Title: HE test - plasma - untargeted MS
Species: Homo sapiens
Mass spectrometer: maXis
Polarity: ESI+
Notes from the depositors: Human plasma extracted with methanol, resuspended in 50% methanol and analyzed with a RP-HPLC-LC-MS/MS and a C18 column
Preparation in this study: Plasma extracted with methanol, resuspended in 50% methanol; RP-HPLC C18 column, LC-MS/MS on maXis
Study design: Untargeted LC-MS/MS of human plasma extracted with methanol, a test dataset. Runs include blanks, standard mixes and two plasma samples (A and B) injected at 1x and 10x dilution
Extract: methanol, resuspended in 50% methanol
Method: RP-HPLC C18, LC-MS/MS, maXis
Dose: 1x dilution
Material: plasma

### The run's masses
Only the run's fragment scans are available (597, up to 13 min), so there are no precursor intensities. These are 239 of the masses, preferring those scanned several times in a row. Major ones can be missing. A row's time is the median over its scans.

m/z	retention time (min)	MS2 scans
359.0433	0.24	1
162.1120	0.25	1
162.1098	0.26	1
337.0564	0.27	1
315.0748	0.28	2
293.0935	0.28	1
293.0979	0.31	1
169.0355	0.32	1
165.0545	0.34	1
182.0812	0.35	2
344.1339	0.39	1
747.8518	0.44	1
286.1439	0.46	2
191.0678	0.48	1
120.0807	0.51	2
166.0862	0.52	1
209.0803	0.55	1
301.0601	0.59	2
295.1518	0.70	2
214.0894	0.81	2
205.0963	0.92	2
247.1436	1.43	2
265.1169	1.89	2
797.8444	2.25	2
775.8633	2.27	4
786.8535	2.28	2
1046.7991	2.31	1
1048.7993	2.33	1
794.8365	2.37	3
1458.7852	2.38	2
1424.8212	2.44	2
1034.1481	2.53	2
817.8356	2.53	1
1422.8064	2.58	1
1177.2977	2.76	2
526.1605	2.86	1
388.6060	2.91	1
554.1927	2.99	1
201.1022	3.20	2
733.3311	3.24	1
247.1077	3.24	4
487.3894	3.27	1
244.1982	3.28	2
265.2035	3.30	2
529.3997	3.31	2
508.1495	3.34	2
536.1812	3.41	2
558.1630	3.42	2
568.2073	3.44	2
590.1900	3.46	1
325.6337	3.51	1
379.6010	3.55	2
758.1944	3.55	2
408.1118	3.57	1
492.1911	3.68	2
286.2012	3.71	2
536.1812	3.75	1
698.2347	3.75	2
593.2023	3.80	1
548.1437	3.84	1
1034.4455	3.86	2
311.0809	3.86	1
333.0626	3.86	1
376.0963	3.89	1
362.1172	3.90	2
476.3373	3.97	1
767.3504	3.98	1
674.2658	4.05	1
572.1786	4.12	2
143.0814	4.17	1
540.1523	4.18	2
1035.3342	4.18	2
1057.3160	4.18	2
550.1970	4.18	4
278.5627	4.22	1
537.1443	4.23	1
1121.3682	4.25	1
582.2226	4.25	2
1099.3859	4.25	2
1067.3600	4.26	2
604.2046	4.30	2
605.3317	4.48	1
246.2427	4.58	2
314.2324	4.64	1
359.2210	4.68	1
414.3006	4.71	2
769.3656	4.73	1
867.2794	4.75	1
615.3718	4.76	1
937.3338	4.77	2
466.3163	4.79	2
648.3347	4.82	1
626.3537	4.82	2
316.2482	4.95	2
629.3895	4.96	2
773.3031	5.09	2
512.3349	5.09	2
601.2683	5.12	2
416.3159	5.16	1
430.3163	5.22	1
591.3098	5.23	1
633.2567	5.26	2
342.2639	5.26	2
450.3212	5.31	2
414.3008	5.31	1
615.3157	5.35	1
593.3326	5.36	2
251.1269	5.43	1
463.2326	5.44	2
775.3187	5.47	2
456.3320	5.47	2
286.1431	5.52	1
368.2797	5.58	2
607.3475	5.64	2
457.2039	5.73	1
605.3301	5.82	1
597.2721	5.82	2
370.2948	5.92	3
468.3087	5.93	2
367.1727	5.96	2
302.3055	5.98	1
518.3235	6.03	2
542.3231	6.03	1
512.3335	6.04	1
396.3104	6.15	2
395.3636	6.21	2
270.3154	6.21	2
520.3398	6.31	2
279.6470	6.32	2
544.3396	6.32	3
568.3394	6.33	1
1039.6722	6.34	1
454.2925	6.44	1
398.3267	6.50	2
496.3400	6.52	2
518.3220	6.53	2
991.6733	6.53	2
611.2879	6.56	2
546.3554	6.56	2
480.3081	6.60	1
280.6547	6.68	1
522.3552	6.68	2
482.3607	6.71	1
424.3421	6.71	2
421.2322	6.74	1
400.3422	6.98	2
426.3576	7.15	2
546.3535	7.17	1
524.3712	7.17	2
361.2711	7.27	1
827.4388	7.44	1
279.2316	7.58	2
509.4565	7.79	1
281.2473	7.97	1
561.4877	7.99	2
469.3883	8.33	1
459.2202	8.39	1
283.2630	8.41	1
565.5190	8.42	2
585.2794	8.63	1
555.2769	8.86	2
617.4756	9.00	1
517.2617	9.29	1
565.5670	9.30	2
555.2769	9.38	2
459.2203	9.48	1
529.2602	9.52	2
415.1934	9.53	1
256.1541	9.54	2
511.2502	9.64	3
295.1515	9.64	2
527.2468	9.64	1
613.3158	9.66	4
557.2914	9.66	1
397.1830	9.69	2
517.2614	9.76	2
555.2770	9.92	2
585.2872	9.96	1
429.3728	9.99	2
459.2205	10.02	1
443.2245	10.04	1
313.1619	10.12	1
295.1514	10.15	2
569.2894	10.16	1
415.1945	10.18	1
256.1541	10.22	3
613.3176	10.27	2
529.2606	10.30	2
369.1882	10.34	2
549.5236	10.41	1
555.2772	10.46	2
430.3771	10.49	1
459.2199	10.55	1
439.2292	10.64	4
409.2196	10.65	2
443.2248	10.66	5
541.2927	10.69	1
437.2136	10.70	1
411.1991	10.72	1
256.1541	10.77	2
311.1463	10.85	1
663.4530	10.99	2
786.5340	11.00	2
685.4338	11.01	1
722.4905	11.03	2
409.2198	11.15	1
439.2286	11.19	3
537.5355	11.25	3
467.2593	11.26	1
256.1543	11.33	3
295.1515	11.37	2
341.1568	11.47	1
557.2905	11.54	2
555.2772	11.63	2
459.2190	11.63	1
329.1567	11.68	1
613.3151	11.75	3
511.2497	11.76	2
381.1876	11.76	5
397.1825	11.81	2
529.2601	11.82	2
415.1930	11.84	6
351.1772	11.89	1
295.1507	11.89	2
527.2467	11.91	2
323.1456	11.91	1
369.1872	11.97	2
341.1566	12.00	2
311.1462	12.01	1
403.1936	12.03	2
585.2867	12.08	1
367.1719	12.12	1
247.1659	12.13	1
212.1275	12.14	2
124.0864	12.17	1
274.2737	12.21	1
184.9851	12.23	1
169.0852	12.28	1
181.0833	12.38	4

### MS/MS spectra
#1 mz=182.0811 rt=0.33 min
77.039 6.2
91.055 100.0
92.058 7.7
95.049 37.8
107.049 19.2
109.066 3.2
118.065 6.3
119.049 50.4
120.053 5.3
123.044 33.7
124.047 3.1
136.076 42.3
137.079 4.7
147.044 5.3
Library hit: Tyrosine; C9H11NO3; [M+H]+; NC(Cc1ccc(O)cc1)C(=O)O.
Peak formulas, by exact mass:
77.039 C6H5+ phenyl
91.055 C7H7+ benzyl/tropylium
95.049 C6H7O+ (*c1ccc(O)cc1)
107.049 C7H7O+ hydroxybenzyl
109.066 C7H9O+ (*Cc1ccc(O)cc1)
118.065 C8H8N+ (loss of CH2O2 + H2O)
119.049 C8H7O+ (loss of CH5NO2)
136.076 C8H10NO+ tyrosine immonium
147.044 C9H7O2+ (loss of H2O + NH3)

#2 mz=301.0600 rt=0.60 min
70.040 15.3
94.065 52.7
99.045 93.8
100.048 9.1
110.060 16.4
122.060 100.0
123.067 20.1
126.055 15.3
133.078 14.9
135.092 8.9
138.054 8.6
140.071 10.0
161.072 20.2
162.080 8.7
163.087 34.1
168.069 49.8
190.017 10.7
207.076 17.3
Tentative: Tazobactam (C10H12N4O5S, [M+H]+), CC1(Cn2ccnn2)C(C(=O)O)N2C(=O)CC2S1(=O)=O, or a close isomer.
Peak formulas, by exact mass:
94.065 C6H8N+
99.045 C5H7O2+
110.060 C6H8NO+ (loss of C4H5N3O4S)
122.060 C7H8NO+ (loss of C3H5N3O4S)
126.055 C6H8NO2+ (loss of C4H5N3O3S)
135.092 C8H11N2+ (loss of C2H2N2O5S)
140.071 C7H10NO2+ (loss of C3H3N3O3S)
161.072 C9H9N2O+ (loss of CH4N2O4S)
163.087 C9H11N2O+ (loss of CH2N2O4S)
190.017 C6H8NO4S+ (loss of C4H5N3O)
207.076 C10H11N2O3+ (loss of H2N2O2S)

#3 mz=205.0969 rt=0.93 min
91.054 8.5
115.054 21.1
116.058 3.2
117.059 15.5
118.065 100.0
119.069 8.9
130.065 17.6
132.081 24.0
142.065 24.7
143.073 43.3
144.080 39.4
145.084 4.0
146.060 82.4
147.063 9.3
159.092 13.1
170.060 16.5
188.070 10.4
[M+H]+, C11H12N2O2, NC(Cc1c[nH]c2ccccc12)C(=O)O, Tryptophan [level 2] Stereochemistry is not determined.
Peak formulas, by exact mass:
91.054 C7H7+ (loss of C4H6N2O2)
115.054 C9H7+ (loss of C2H6N2O2)
118.065 C8H8N+ (*c1c[nH]c2ccccc12)
130.065 C9H8N+ indolylmethyl (quinolinium)
132.081 C9H10N+ (*Cc1c[nH]c2ccccc12)
142.065 C10H8N+ (loss of CH5NO2)
143.073 C10H9N+•
144.080 C10H10N+ (loss of CH3NO2)
146.060 C9H8NO+ (loss of C2H5NO)
159.092 C10H11N2+ tryptophan immonium
170.060 C11H8NO+ (loss of H2O + NH3)
188.070 C11H10NO2+ (loss of NH3)

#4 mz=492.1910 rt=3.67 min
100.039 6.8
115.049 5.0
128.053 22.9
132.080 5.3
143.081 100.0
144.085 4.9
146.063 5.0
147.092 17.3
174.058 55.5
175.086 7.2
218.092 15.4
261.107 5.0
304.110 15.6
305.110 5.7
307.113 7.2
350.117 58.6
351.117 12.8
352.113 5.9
Likely CCN1CCN(C(=O)NC(C(=O)NCC2NC(C(=O)O)C(C)(C)S2)c2ccccc2)C(=O)C1=O (C22H29N5O6S, [M+H]+). Estimated probability 0.75.
Peak formulas, by exact mass:
100.039 C4H6NO2+
128.053 C6H10NS+
132.080 C9H10N+
143.081 C6H11N2O2+ (*N1CCN(CC)C(=O)C1=O)
146.063 C6H12NOS+
147.092 C9H11N2+
174.058 C7H12NO2S+ (*CC1NC(C(=O)O)C(C)(C)S1)
175.086 C10H11N2O+
218.092 C11H12N3O2+
305.110 C19H17N2S+
350.117 C16H20N3O4S+ (*C(=O)NC(C(=O)NCC1NC(C(=O)O)C(C)(C)S1)c1ccccc1)
Candidates for C22H29N5O6S [M+H]+, with the chance of each:
CCN1CCN(C(=O)NC(C(=O)NCC2NC(C(=O)O)C(C)(C)S2)c2ccccc2)C(=O)C1=O 0.75
not listed 0.25

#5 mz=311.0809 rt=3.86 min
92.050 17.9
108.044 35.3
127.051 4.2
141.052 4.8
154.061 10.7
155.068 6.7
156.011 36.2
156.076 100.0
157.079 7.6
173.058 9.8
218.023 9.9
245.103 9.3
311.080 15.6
Likely Sulfadimethoxine, COc1cc(NS(=O)(=O)c2ccc(N)cc2)nc(OC)n1 (C12H14N4O4S, [M+H]+). Estimated probability 0.79.
Peak formulas, by exact mass:
92.050 C6H6N+ (*c1ccc(N)cc1)
108.044 C6H6NO+
127.051 C5H7N2O2+ (loss of C7H8N2O2S)
154.061 C6H8N3O2+ (*Nc1cc(OC)nc(OC)n1)
156.011 C6H6NO2S+ (*S(=O)(=O)c1ccc(N)cc1)
156.076 C6H10N3O2+ (*Nc1cc(OC)nc(OC)n1)
218.023 C6H8N3O4S+ (*S(=O)(=O)Nc1cc(OC)nc(OC)n1)
245.103 C12H13N4O2+ (loss of H2O2S)
311.080 C12H15N4O4S+ (precursor)
Candidates for C12H14N4O4S [M+H]+, with the chance of each:
Sulfadimethoxine, COc1cc(NS(=O)(=O)c2ccc(N)cc2)nc(OC)n1 0.79
sulphamoprine, COc1cc(OC)nc(NS(=O)(=O)c2ccc(N)cc2)n1 0.09
Sulfadoxine, COc1ncnc(NS(=O)(=O)c2ccc(N)cc2)c1OC 0.05
not listed 0.07

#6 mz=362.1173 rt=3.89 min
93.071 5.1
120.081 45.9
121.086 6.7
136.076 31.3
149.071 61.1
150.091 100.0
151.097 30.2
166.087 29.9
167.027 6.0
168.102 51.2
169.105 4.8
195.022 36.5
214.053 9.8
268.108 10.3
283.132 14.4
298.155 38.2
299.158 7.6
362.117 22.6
Level 3: C17H19N3O4S | [M+H]+ | Omeprazole sulfone or isomer | COc1ccc2[nH]c(S(=O)(=O)Cc3ncc(C)c(OC)c3C)nc2c1.
Peak formulas, by exact mass:
93.071 C7H9+
120.081 C8H10N+
136.076 C8H10NO+
149.071 C8H9N2O+
150.091 C9H12NO+
166.087 C9H12NO2+ (loss of C8H8N2O2S)
168.102 C9H14NO2+ (loss of C8H6N2O2S)
214.053 C9H12NO3S+ (loss of C8H8N2O)
283.132 C16H17N3O2+•
298.155 C17H20N3O2+ (loss of O2S)
362.117 C17H20N3O4S+ (precursor)

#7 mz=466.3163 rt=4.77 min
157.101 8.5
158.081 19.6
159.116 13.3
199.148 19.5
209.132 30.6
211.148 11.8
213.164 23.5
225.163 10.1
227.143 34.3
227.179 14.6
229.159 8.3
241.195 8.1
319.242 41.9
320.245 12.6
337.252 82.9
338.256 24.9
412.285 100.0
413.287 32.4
glycocholic acid, C26H43NO6, [M+H]+, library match (level 2). SMILES CC(CCC(=O)NCC(=O)O)C1CCC2C3C(O)CC4CC(O)CCC4(C)C3CC(O)C12C.
Peak formulas, by exact mass:
157.101 C12H13+
158.081 C7H12NO3+ (*C(C)CCC(=O)NCC(=O)O)
159.116 C12H15+
199.148 C15H19+
209.132 C16H17+
211.148 C16H19+
213.164 C16H21+
227.143 C16H19O+
227.179 C17H23+
229.159 C16H21O+
241.195 C18H25+
319.242 C24H31+
337.252 C24H33O+
412.285 C26H38NO3+ (loss of 3 H2O)

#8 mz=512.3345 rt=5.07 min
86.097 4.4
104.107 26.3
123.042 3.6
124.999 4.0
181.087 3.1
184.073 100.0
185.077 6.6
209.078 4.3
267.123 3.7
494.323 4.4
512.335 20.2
A weak lead: LPC 16:0;O, C24H50NO8P, [M+H]+. Estimated probability 0.95.
Peak formulas, by exact mass:
86.097 C5H12N+
104.107 C5H14NO+
184.073 C5H15NO4P+
494.323 C24H49NO7P+ (loss of H2O)
512.335 C24H51NO8P+ (precursor)

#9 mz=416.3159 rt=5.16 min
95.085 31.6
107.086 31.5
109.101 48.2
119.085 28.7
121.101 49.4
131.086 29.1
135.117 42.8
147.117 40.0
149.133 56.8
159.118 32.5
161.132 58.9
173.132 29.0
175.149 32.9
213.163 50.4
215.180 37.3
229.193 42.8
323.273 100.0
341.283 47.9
[M+H-H2O]+ of C26H43NO4; probably Glycolithocholic acid, CC(CCC(=O)NCC(=O)O)C1CCC2C3CCC4CC(O)CCC4(C)C3CCC12C or a near isomer. Estimated probability 0.88.
Peak formulas, by exact mass:
95.085 C7H11+
107.086 C8H11+
109.101 C8H13+
119.085 C9H11+
121.101 C9H13+
131.086 C10H11+
135.117 C10H15+
147.117 C11H15+
149.133 C11H17+
159.118 C12H15+
161.132 C12H17+
173.132 C13H17+
175.149 C13H19+
213.163 C16H21+
215.180 C16H23+
323.273 C24H35+ (loss of C2H7NO3)
341.283 C24H37O+ (loss of C2H5NO2)
Candidates, with the chance of each:
Glycolithocholic acid, CC(CCC(=O)NCC(=O)O)C1CCC2C3CCC4CC(O)CCC4(C)C3CCC12C as [M+H-H2O]+ 0.31
CC(CCC(=O)NCC(=O)O)C1CCC2C3CCC4CC=CCC4(C)C3CCC12C as [M+H]+ (in silico) 0.03
not listed 0.66

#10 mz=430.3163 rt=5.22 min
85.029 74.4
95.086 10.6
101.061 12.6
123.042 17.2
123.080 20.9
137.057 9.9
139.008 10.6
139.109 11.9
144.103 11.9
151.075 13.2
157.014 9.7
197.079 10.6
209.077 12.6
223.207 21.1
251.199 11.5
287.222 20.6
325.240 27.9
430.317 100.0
Fragments are those of a acylcarnitine. Mass fits CAR 16:1;O2, C23H43NO6, as [M+H]+.
Peak formulas, by exact mass:
85.029 C4H5O2+
95.086 C7H11+
151.075 C9H11O2+
287.222 C16H31O4+ (loss of C7H13NO2)
325.240 C22H31NO+•
430.317 C23H44NO6+ (precursor)

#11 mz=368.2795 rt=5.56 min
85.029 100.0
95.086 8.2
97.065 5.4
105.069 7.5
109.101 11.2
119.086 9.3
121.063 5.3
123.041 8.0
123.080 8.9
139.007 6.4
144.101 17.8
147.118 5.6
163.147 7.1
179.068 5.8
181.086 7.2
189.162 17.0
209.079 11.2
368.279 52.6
CAR 14:2, C21H37NO4, [M+H]+; acylcarnitine by its class-specific fragments. Double-bond position and branching are not determined.
Peak formulas, by exact mass:
85.029 C4H5O2+
95.086 C7H11+
97.065 C6H9O+
105.069 C8H9+
109.101 C8H13+
119.086 C9H11+
144.101 C7H14NO2+
368.279 C21H38NO4+ (precursor)

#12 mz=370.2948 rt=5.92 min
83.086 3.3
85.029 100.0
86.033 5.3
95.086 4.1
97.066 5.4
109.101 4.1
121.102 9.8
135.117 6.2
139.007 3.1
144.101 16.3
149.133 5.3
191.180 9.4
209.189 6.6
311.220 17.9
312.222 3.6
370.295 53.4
[M+H]+ of CAR 14:1, C21H39NO4 (rule-based lipid annotation). Double-bond position and branching are not determined.
Peak formulas, by exact mass:
85.029 C4H5O2+
95.086 C7H11+
97.066 C6H9O+
109.101 C8H13+
121.102 C9H13+
135.117 C10H15+
144.101 C7H14NO2+
149.133 C11H17+
191.180 C14H23+ (loss of C7H17NO4)
370.295 C21H40NO4+ (precursor)

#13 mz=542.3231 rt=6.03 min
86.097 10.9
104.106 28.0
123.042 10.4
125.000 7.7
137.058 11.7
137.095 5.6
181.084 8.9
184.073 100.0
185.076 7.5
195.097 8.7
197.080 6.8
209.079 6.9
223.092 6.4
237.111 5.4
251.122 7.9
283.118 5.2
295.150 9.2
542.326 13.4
Fragments are those of a lysophosphatidylcholine. Mass fits LPC 20:5, C28H48NO7P, as [M+H]+.
Peak formulas, by exact mass:
86.097 C5H12N+
104.106 C5H14NO+
125.000 C2H6O4P+
137.095 C9H13O+
184.073 C5H15NO4P+
542.326 C28H49NO7P+ (precursor)

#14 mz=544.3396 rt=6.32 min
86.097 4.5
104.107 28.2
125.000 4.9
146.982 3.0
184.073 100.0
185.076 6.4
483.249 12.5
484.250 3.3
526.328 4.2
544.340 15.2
Likely the lipid LPC 20:4 (C28H50NO7P, [M+H]+). Estimated probability 0.88.
Peak formulas, by exact mass:
86.097 C5H12N+
104.107 C5H14NO+
125.000 C2H6O4P+
184.073 C5H15NO4P+
526.328 C28H49NO6P+ (loss of H2O)
544.340 C28H51NO7P+ (precursor)

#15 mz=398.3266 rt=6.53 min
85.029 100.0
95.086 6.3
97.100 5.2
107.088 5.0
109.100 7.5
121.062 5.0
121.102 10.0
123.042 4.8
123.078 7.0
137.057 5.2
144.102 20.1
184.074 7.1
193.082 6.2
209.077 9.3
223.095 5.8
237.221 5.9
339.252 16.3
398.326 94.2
acylcarnitine; CAR 16:1; C23H43NO4; [M+H]+. Double-bond position and branching are not determined.
Peak formulas, by exact mass:
85.029 C4H5O2+
95.086 C7H11+
109.100 C8H13+
121.102 C9H13+
144.102 C7H14NO2+
237.221 C16H29O+ (loss of C7H15NO3)
398.326 C23H44NO4+ (precursor)

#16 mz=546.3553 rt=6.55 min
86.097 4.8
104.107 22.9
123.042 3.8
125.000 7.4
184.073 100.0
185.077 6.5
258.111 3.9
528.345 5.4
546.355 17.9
lysophosphatidylcholine; LPC 20:3; C28H52NO7P; [M+H]+.
Peak formulas, by exact mass:
86.097 C5H12N+
104.107 C5H14NO+
125.000 C2H6O4P+
184.073 C5H15NO4P+
528.345 C28H51NO6P+ (loss of H2O)
546.355 C28H53NO7P+ (precursor)

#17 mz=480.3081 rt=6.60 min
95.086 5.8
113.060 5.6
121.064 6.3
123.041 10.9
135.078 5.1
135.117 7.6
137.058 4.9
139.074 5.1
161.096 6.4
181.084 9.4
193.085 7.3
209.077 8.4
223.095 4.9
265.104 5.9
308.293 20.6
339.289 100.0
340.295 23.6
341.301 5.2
LPE 18:1, C23H46NO7P, [M+H]+; lysophosphatidylethanolamine by its class-specific fragments. The chain is known only by its carbons and double bonds.
Peak formulas, by exact mass:
95.086 C7H11+
113.060 C6H9O2+
135.117 C10H15+
161.096 C11H13O+
339.289 C21H39O3+ (loss of C2H8NO4P)

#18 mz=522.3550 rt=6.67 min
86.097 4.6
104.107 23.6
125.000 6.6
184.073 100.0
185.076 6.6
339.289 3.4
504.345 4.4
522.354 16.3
[M+H]+ of LPC 18:1, C26H52NO7P (rule-based lipid annotation). Double-bond position and branching are not determined.
Peak formulas, by exact mass:
86.097 C5H12N+
104.107 C5H14NO+
125.000 C2H6O4P+
184.073 C5H15NO4P+
504.345 C26H51NO6P+ (loss of H2O)
522.354 C26H53NO7P+ (precursor)

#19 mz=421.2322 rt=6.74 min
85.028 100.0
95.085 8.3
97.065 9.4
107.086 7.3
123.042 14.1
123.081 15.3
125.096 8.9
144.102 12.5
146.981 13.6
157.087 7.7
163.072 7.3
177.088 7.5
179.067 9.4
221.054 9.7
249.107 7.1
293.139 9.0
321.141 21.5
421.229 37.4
Tentatively Tri(butoxyethyl)phosphate, CCCCOCCOP(=O)(OCCOCCCC)OCCOCCCC (C18H39O7P, [M+Na]+). Estimated probability 0.58.
Peak formulas, by exact mass:
85.028 C4H5O2+
95.085 C7H11+
97.065 C6H9O+
107.086 C8H11+
125.096 C8H13O+
146.981 C2H5NaO4P+
221.054 C6H15NaO5P+
421.229 C18H39NaO7P+ (precursor)

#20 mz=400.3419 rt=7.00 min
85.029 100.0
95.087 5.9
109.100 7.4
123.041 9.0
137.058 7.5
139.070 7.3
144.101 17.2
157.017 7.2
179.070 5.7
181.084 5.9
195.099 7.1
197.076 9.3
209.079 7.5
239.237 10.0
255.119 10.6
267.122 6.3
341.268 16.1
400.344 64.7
[M+H]+ of CAR 16:0, C23H45NO4 (rule-based lipid annotation).
Peak formulas, by exact mass:
85.029 C4H5O2+
109.100 C8H13+
144.101 C7H14NO2+
239.237 C16H31O+ (loss of C7H15NO3)
341.268 C20H37O4+ (loss of C3H9N)
400.344 C23H46NO4+ (precursor)

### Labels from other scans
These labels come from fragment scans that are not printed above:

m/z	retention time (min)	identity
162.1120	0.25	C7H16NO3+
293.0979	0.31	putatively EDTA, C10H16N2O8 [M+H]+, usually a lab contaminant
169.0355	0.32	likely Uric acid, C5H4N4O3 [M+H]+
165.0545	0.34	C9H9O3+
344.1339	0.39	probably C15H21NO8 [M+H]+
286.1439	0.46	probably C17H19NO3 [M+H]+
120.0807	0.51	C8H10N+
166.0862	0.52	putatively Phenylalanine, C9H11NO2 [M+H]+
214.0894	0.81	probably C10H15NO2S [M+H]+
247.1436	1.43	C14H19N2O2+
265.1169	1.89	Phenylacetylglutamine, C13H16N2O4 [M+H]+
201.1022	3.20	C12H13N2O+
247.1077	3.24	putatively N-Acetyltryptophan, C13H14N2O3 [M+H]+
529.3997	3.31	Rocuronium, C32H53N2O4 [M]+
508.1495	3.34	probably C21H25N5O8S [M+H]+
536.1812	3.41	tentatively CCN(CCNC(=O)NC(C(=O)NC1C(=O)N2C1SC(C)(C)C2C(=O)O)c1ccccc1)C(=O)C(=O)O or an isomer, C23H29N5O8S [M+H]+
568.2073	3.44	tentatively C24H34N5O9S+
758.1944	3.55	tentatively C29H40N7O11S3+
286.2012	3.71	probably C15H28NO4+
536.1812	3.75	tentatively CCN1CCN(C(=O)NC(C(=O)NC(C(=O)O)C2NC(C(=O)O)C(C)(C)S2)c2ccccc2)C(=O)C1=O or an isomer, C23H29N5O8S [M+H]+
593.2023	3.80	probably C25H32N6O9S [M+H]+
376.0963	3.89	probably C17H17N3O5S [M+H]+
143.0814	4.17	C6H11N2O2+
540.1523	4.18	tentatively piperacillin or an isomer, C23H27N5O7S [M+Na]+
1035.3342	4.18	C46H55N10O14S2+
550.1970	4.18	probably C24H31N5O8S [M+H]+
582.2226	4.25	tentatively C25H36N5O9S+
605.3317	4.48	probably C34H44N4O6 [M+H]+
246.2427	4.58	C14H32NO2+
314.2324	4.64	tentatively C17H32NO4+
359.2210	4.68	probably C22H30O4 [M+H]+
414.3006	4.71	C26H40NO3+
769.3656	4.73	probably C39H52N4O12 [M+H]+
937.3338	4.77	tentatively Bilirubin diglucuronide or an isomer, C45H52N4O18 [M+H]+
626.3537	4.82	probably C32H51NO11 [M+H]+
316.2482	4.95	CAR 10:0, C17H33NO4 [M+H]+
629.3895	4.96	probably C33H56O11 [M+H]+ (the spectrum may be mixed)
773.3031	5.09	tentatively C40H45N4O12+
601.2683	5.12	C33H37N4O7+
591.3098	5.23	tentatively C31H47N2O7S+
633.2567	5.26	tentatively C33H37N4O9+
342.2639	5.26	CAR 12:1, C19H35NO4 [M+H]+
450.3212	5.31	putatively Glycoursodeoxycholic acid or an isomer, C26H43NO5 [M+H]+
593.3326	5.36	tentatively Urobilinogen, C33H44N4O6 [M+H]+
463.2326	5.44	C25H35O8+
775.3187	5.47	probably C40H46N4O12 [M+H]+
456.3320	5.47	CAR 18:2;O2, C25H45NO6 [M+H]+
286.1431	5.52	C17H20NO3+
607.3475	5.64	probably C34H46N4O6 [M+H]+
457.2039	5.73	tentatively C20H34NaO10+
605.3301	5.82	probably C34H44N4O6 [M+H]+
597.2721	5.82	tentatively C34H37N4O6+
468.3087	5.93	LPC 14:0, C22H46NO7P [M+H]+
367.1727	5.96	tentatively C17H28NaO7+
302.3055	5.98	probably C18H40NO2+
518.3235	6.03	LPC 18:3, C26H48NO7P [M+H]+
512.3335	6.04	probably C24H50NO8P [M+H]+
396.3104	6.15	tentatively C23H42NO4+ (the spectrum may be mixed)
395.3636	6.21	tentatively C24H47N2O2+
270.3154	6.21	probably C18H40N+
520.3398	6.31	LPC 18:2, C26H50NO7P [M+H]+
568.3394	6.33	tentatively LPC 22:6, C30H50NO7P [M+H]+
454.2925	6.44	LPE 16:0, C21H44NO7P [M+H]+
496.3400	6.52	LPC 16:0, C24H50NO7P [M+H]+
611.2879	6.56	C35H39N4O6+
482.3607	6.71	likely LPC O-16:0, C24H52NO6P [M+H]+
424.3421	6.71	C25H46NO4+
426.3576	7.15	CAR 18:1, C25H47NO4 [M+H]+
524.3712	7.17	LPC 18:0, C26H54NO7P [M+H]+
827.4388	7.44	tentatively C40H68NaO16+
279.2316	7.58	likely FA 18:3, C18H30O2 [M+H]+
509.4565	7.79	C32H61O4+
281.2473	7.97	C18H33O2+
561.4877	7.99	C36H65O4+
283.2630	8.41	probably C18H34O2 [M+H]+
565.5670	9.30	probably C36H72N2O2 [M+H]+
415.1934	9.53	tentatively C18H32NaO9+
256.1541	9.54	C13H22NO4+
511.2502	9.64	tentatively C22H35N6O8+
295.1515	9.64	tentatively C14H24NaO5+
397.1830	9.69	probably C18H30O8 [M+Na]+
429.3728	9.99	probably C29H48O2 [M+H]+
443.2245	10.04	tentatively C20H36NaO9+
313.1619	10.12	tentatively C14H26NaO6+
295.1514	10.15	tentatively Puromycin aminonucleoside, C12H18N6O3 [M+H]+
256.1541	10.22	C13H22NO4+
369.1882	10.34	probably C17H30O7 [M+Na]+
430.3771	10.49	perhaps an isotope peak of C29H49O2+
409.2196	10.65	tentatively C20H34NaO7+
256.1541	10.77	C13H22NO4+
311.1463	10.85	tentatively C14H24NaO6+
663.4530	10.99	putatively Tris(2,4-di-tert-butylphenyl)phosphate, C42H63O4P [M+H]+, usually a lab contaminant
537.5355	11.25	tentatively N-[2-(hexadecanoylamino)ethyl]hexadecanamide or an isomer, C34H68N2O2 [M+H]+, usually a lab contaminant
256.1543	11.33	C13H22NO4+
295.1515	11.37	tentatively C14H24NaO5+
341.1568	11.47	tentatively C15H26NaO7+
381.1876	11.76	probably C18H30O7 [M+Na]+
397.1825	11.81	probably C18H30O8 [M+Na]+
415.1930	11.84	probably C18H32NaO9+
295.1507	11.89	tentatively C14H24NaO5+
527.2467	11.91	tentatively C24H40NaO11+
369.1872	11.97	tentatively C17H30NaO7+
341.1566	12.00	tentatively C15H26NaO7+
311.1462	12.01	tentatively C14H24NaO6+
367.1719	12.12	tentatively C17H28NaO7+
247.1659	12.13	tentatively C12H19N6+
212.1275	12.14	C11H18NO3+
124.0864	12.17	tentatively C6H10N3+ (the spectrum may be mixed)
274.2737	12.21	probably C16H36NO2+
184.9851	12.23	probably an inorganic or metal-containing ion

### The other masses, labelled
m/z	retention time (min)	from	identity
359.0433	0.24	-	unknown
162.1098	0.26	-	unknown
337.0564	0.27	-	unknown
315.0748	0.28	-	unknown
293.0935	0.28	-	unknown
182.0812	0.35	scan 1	putatively Tyrosine, C9H11NO3 [M+H]+
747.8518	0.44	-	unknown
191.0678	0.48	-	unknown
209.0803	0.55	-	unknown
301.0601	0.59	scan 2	tentatively Tazobactam or an isomer, C10H12N4O5S [M+H]+
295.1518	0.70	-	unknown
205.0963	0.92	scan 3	putatively Tryptophan, C11H12N2O2 [M+H]+
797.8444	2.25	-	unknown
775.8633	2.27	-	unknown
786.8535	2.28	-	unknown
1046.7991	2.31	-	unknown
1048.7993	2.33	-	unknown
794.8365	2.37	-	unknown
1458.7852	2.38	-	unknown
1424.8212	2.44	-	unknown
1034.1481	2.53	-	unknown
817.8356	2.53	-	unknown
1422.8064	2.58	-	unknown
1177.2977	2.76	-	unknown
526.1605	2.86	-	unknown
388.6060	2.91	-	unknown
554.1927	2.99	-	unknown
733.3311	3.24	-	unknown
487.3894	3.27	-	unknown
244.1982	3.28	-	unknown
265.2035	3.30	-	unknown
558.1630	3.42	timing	probably [M+Na]+ of the molecule that gives 536.1812 (C23H29N5O8S)
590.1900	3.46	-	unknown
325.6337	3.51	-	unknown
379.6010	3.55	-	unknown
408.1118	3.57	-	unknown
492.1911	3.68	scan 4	likely CCN1CCN(C(=O)NC(C(=O)NCC2NC(C(=O)O)C(C)(C)S2)c2ccccc2)C(=O)C1=O, C22H29N5O6S [M+H]+
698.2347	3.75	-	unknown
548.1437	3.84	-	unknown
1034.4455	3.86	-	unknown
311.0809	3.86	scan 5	likely Sulfadimethoxine, C12H14N4O4S [M+H]+, often an added standard
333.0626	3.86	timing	probably [M+Na]+ of the molecule that gives 311.0809 (likely Sulfadimethoxine), often an added standard
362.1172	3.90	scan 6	tentatively Omeprazole sulfone or an isomer, C17H19N3O4S [M+H]+
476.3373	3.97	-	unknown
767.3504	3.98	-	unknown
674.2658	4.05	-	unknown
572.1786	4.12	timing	probably [M+Na]+ of the molecule that gives 550.1970 (C24H31N5O8S)
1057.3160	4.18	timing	probably [2M+Na]+ of the molecule that gives 540.1523 (tentatively piperacillin or an isomer)
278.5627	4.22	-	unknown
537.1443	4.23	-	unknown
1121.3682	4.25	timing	probably [2M+Na]+ of the molecule that gives 550.1970 (C24H31N5O8S)
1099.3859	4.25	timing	probably [2M+H]+ of the molecule that gives 550.1970 (C24H31N5O8S)
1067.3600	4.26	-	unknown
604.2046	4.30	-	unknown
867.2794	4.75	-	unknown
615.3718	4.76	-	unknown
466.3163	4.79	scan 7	putatively glycocholic acid, C26H43NO6 [M+H]+
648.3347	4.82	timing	probably [M+Na]+ of the molecule that gives 626.3537 (C32H51NO11)
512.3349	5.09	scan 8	tentatively LPC 16:0;O, C24H50NO8P [M+H]+
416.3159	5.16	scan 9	likely Glycolithocholic acid or an isomer, C26H43NO4 [M+H-H2O]+
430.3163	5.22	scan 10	CAR 16:1;O2, C23H43NO6 [M+H]+
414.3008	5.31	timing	probably [M+H-2H2O]+ of the molecule that gives 450.3212 (putatively Glycoursodeoxycholic acid or an isomer)
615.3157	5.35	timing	probably [M+Na]+ of the molecule that gives 593.3326 (tentatively Urobilinogen)
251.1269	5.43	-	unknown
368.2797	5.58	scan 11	CAR 14:2, C21H37NO4 [M+H]+
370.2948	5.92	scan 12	CAR 14:1, C21H39NO4 [M+H]+
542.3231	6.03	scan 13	LPC 20:5, C28H48NO7P [M+H]+
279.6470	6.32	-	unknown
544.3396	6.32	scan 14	likely LPC 20:4, C28H50NO7P [M+H]+
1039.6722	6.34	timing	probably [2M+H]+ of the molecule that gives 520.3398 (LPC 18:2)
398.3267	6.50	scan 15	CAR 16:1, C23H43NO4 [M+H]+
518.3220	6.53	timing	probably [M+Na]+ of the molecule that gives 496.3400 (LPC 16:0)
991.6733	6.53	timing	probably [2M+H]+ of the molecule that gives 496.3400 (LPC 16:0)
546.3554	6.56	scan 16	LPC 20:3, C28H52NO7P [M+H]+
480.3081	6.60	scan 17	LPE 18:1, C23H46NO7P [M+H]+
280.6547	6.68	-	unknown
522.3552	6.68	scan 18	LPC 18:1, C26H52NO7P [M+H]+
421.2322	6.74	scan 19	tentatively Tri(butoxyethyl)phosphate, C18H39O7P [M+Na]+, usually a lab contaminant
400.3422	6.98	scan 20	CAR 16:0, C23H45NO4 [M+H]+
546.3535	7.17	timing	probably [M+Na]+ of the molecule that gives 524.3712 (LPC 18:0)
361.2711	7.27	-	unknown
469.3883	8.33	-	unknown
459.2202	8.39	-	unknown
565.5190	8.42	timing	probably [2M+H]+ of the molecule that gives 283.2630 (C18H34O2)
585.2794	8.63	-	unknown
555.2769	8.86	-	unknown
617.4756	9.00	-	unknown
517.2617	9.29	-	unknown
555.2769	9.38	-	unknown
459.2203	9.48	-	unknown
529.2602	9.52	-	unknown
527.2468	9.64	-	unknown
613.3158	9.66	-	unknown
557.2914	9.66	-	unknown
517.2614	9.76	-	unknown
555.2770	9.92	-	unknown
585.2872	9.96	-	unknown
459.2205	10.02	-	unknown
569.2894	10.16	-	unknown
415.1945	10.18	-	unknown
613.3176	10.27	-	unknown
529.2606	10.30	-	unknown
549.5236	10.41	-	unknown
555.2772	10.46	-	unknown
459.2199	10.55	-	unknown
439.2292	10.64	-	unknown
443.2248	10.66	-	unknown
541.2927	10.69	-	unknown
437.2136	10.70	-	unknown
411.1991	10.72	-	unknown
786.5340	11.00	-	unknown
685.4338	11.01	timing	probably [M+Na]+ of the molecule that gives 663.4530 (putatively Tris(2,4-di-tert-butylphenyl)phosphate), usually a lab contaminant
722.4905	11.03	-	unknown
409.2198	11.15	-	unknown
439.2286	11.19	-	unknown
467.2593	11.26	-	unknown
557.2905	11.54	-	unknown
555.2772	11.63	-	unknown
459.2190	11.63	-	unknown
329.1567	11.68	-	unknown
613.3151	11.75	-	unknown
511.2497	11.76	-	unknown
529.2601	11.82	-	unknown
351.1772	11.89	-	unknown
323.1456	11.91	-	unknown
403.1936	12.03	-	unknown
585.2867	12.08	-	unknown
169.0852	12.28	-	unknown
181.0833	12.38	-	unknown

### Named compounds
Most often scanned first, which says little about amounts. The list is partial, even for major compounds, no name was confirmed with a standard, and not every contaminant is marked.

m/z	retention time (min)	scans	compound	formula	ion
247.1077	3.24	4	putatively N-Acetyltryptophan	C13H14N2O3	[M+H]+
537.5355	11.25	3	tentatively N-[2-(hexadecanoylamino)ethyl]hexadecanamide or an isomer, usually a lab contaminant	C34H68N2O2	[M+H]+
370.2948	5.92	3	CAR 14:1	C21H39NO4	[M+H]+
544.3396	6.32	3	likely LPC 20:4	C28H50NO7P	[M+H]+
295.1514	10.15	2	tentatively Puromycin aminonucleoside	C12H18N6O3	[M+H]+
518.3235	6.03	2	LPC 18:3	C26H48NO7P	[M+H]+
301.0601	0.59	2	tentatively Tazobactam or an isomer	C10H12N4O5S	[M+H]+
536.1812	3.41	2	tentatively CCN(CCNC(=O)NC(C(=O)NC1C(=O)N2C1SC(C)(C)C2C(=O)O)c1ccccc1)C(=O)C(=O)O or an isomer	C23H29N5O8S	[M+H]+
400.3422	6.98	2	CAR 16:0	C23H45NO4	[M+H]+
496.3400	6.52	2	LPC 16:0	C24H50NO7P	[M+H]+
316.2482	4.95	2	CAR 10:0	C17H33NO4	[M+H]+
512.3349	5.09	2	tentatively LPC 16:0;O	C24H50NO8P	[M+H]+
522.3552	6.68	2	LPC 18:1	C26H52NO7P	[M+H]+
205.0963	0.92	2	putatively Tryptophan	C11H12N2O2	[M+H]+
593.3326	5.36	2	tentatively Urobilinogen	C33H44N4O6	[M+H]+
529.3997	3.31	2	Rocuronium	C32H53N2O4	[M]+
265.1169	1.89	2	Phenylacetylglutamine	C13H16N2O4	[M+H]+
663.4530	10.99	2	putatively Tris(2,4-di-tert-butylphenyl)phosphate, usually a lab contaminant	C42H63O4P	[M+H]+
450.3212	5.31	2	putatively Glycoursodeoxycholic acid or an isomer	C26H43NO5	[M+H]+
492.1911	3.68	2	likely CCN1CCN(C(=O)NC(C(=O)NCC2NC(C(=O)O)C(C)(C)S2)c2ccccc2)C(=O)C1=O	C22H29N5O6S	[M+H]+
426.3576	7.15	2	CAR 18:1	C25H47NO4	[M+H]+
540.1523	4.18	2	tentatively piperacillin or an isomer	C23H27N5O7S	[M+Na]+
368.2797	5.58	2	CAR 14:2	C21H37NO4	[M+H]+
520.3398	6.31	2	LPC 18:2	C26H50NO7P	[M+H]+
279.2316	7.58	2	likely FA 18:3	C18H30O2	[M+H]+
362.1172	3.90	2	tentatively Omeprazole sulfone or an isomer	C17H19N3O4S	[M+H]+
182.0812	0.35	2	putatively Tyrosine	C9H11NO3	[M+H]+
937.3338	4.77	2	tentatively Bilirubin diglucuronide or an isomer	C45H52N4O18	[M+H]+
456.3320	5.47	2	CAR 18:2;O2	C25H45NO6	[M+H]+
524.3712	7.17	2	LPC 18:0	C26H54NO7P	[M+H]+
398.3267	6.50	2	CAR 16:1	C23H43NO4	[M+H]+
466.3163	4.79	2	putatively glycocholic acid	C26H43NO6	[M+H]+
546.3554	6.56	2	LPC 20:3	C28H52NO7P	[M+H]+
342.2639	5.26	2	CAR 12:1	C19H35NO4	[M+H]+
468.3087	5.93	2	LPC 14:0	C22H46NO7P	[M+H]+
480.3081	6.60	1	LPE 18:1	C23H46NO7P	[M+H]+
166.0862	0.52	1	putatively Phenylalanine	C9H11NO2	[M+H]+
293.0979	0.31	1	putatively EDTA, usually a lab contaminant	C10H16N2O8	[M+H]+
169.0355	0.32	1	likely Uric acid	C5H4N4O3	[M+H]+
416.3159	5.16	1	likely Glycolithocholic acid or an isomer	C26H43NO4	[M+H-H2O]+
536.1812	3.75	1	tentatively CCN1CCN(C(=O)NC(C(=O)NC(C(=O)O)C2NC(C(=O)O)C(C)(C)S2)c2ccccc2)C(=O)C1=O or an isomer	C23H29N5O8S	[M+H]+
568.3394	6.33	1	tentatively LPC 22:6	C30H50NO7P	[M+H]+
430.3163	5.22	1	CAR 16:1;O2	C23H43NO6	[M+H]+
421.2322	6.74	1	tentatively Tri(butoxyethyl)phosphate, usually a lab contaminant	C18H39O7P	[M+Na]+
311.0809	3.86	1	likely Sulfadimethoxine, often an added standard	C12H14N4O4S	[M+H]+
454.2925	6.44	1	LPE 16:0	C21H44NO7P	[M+H]+
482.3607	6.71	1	likely LPC O-16:0	C24H52NO6P	[M+H]+
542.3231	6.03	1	LPC 20:5	C28H48NO7P	[M+H]+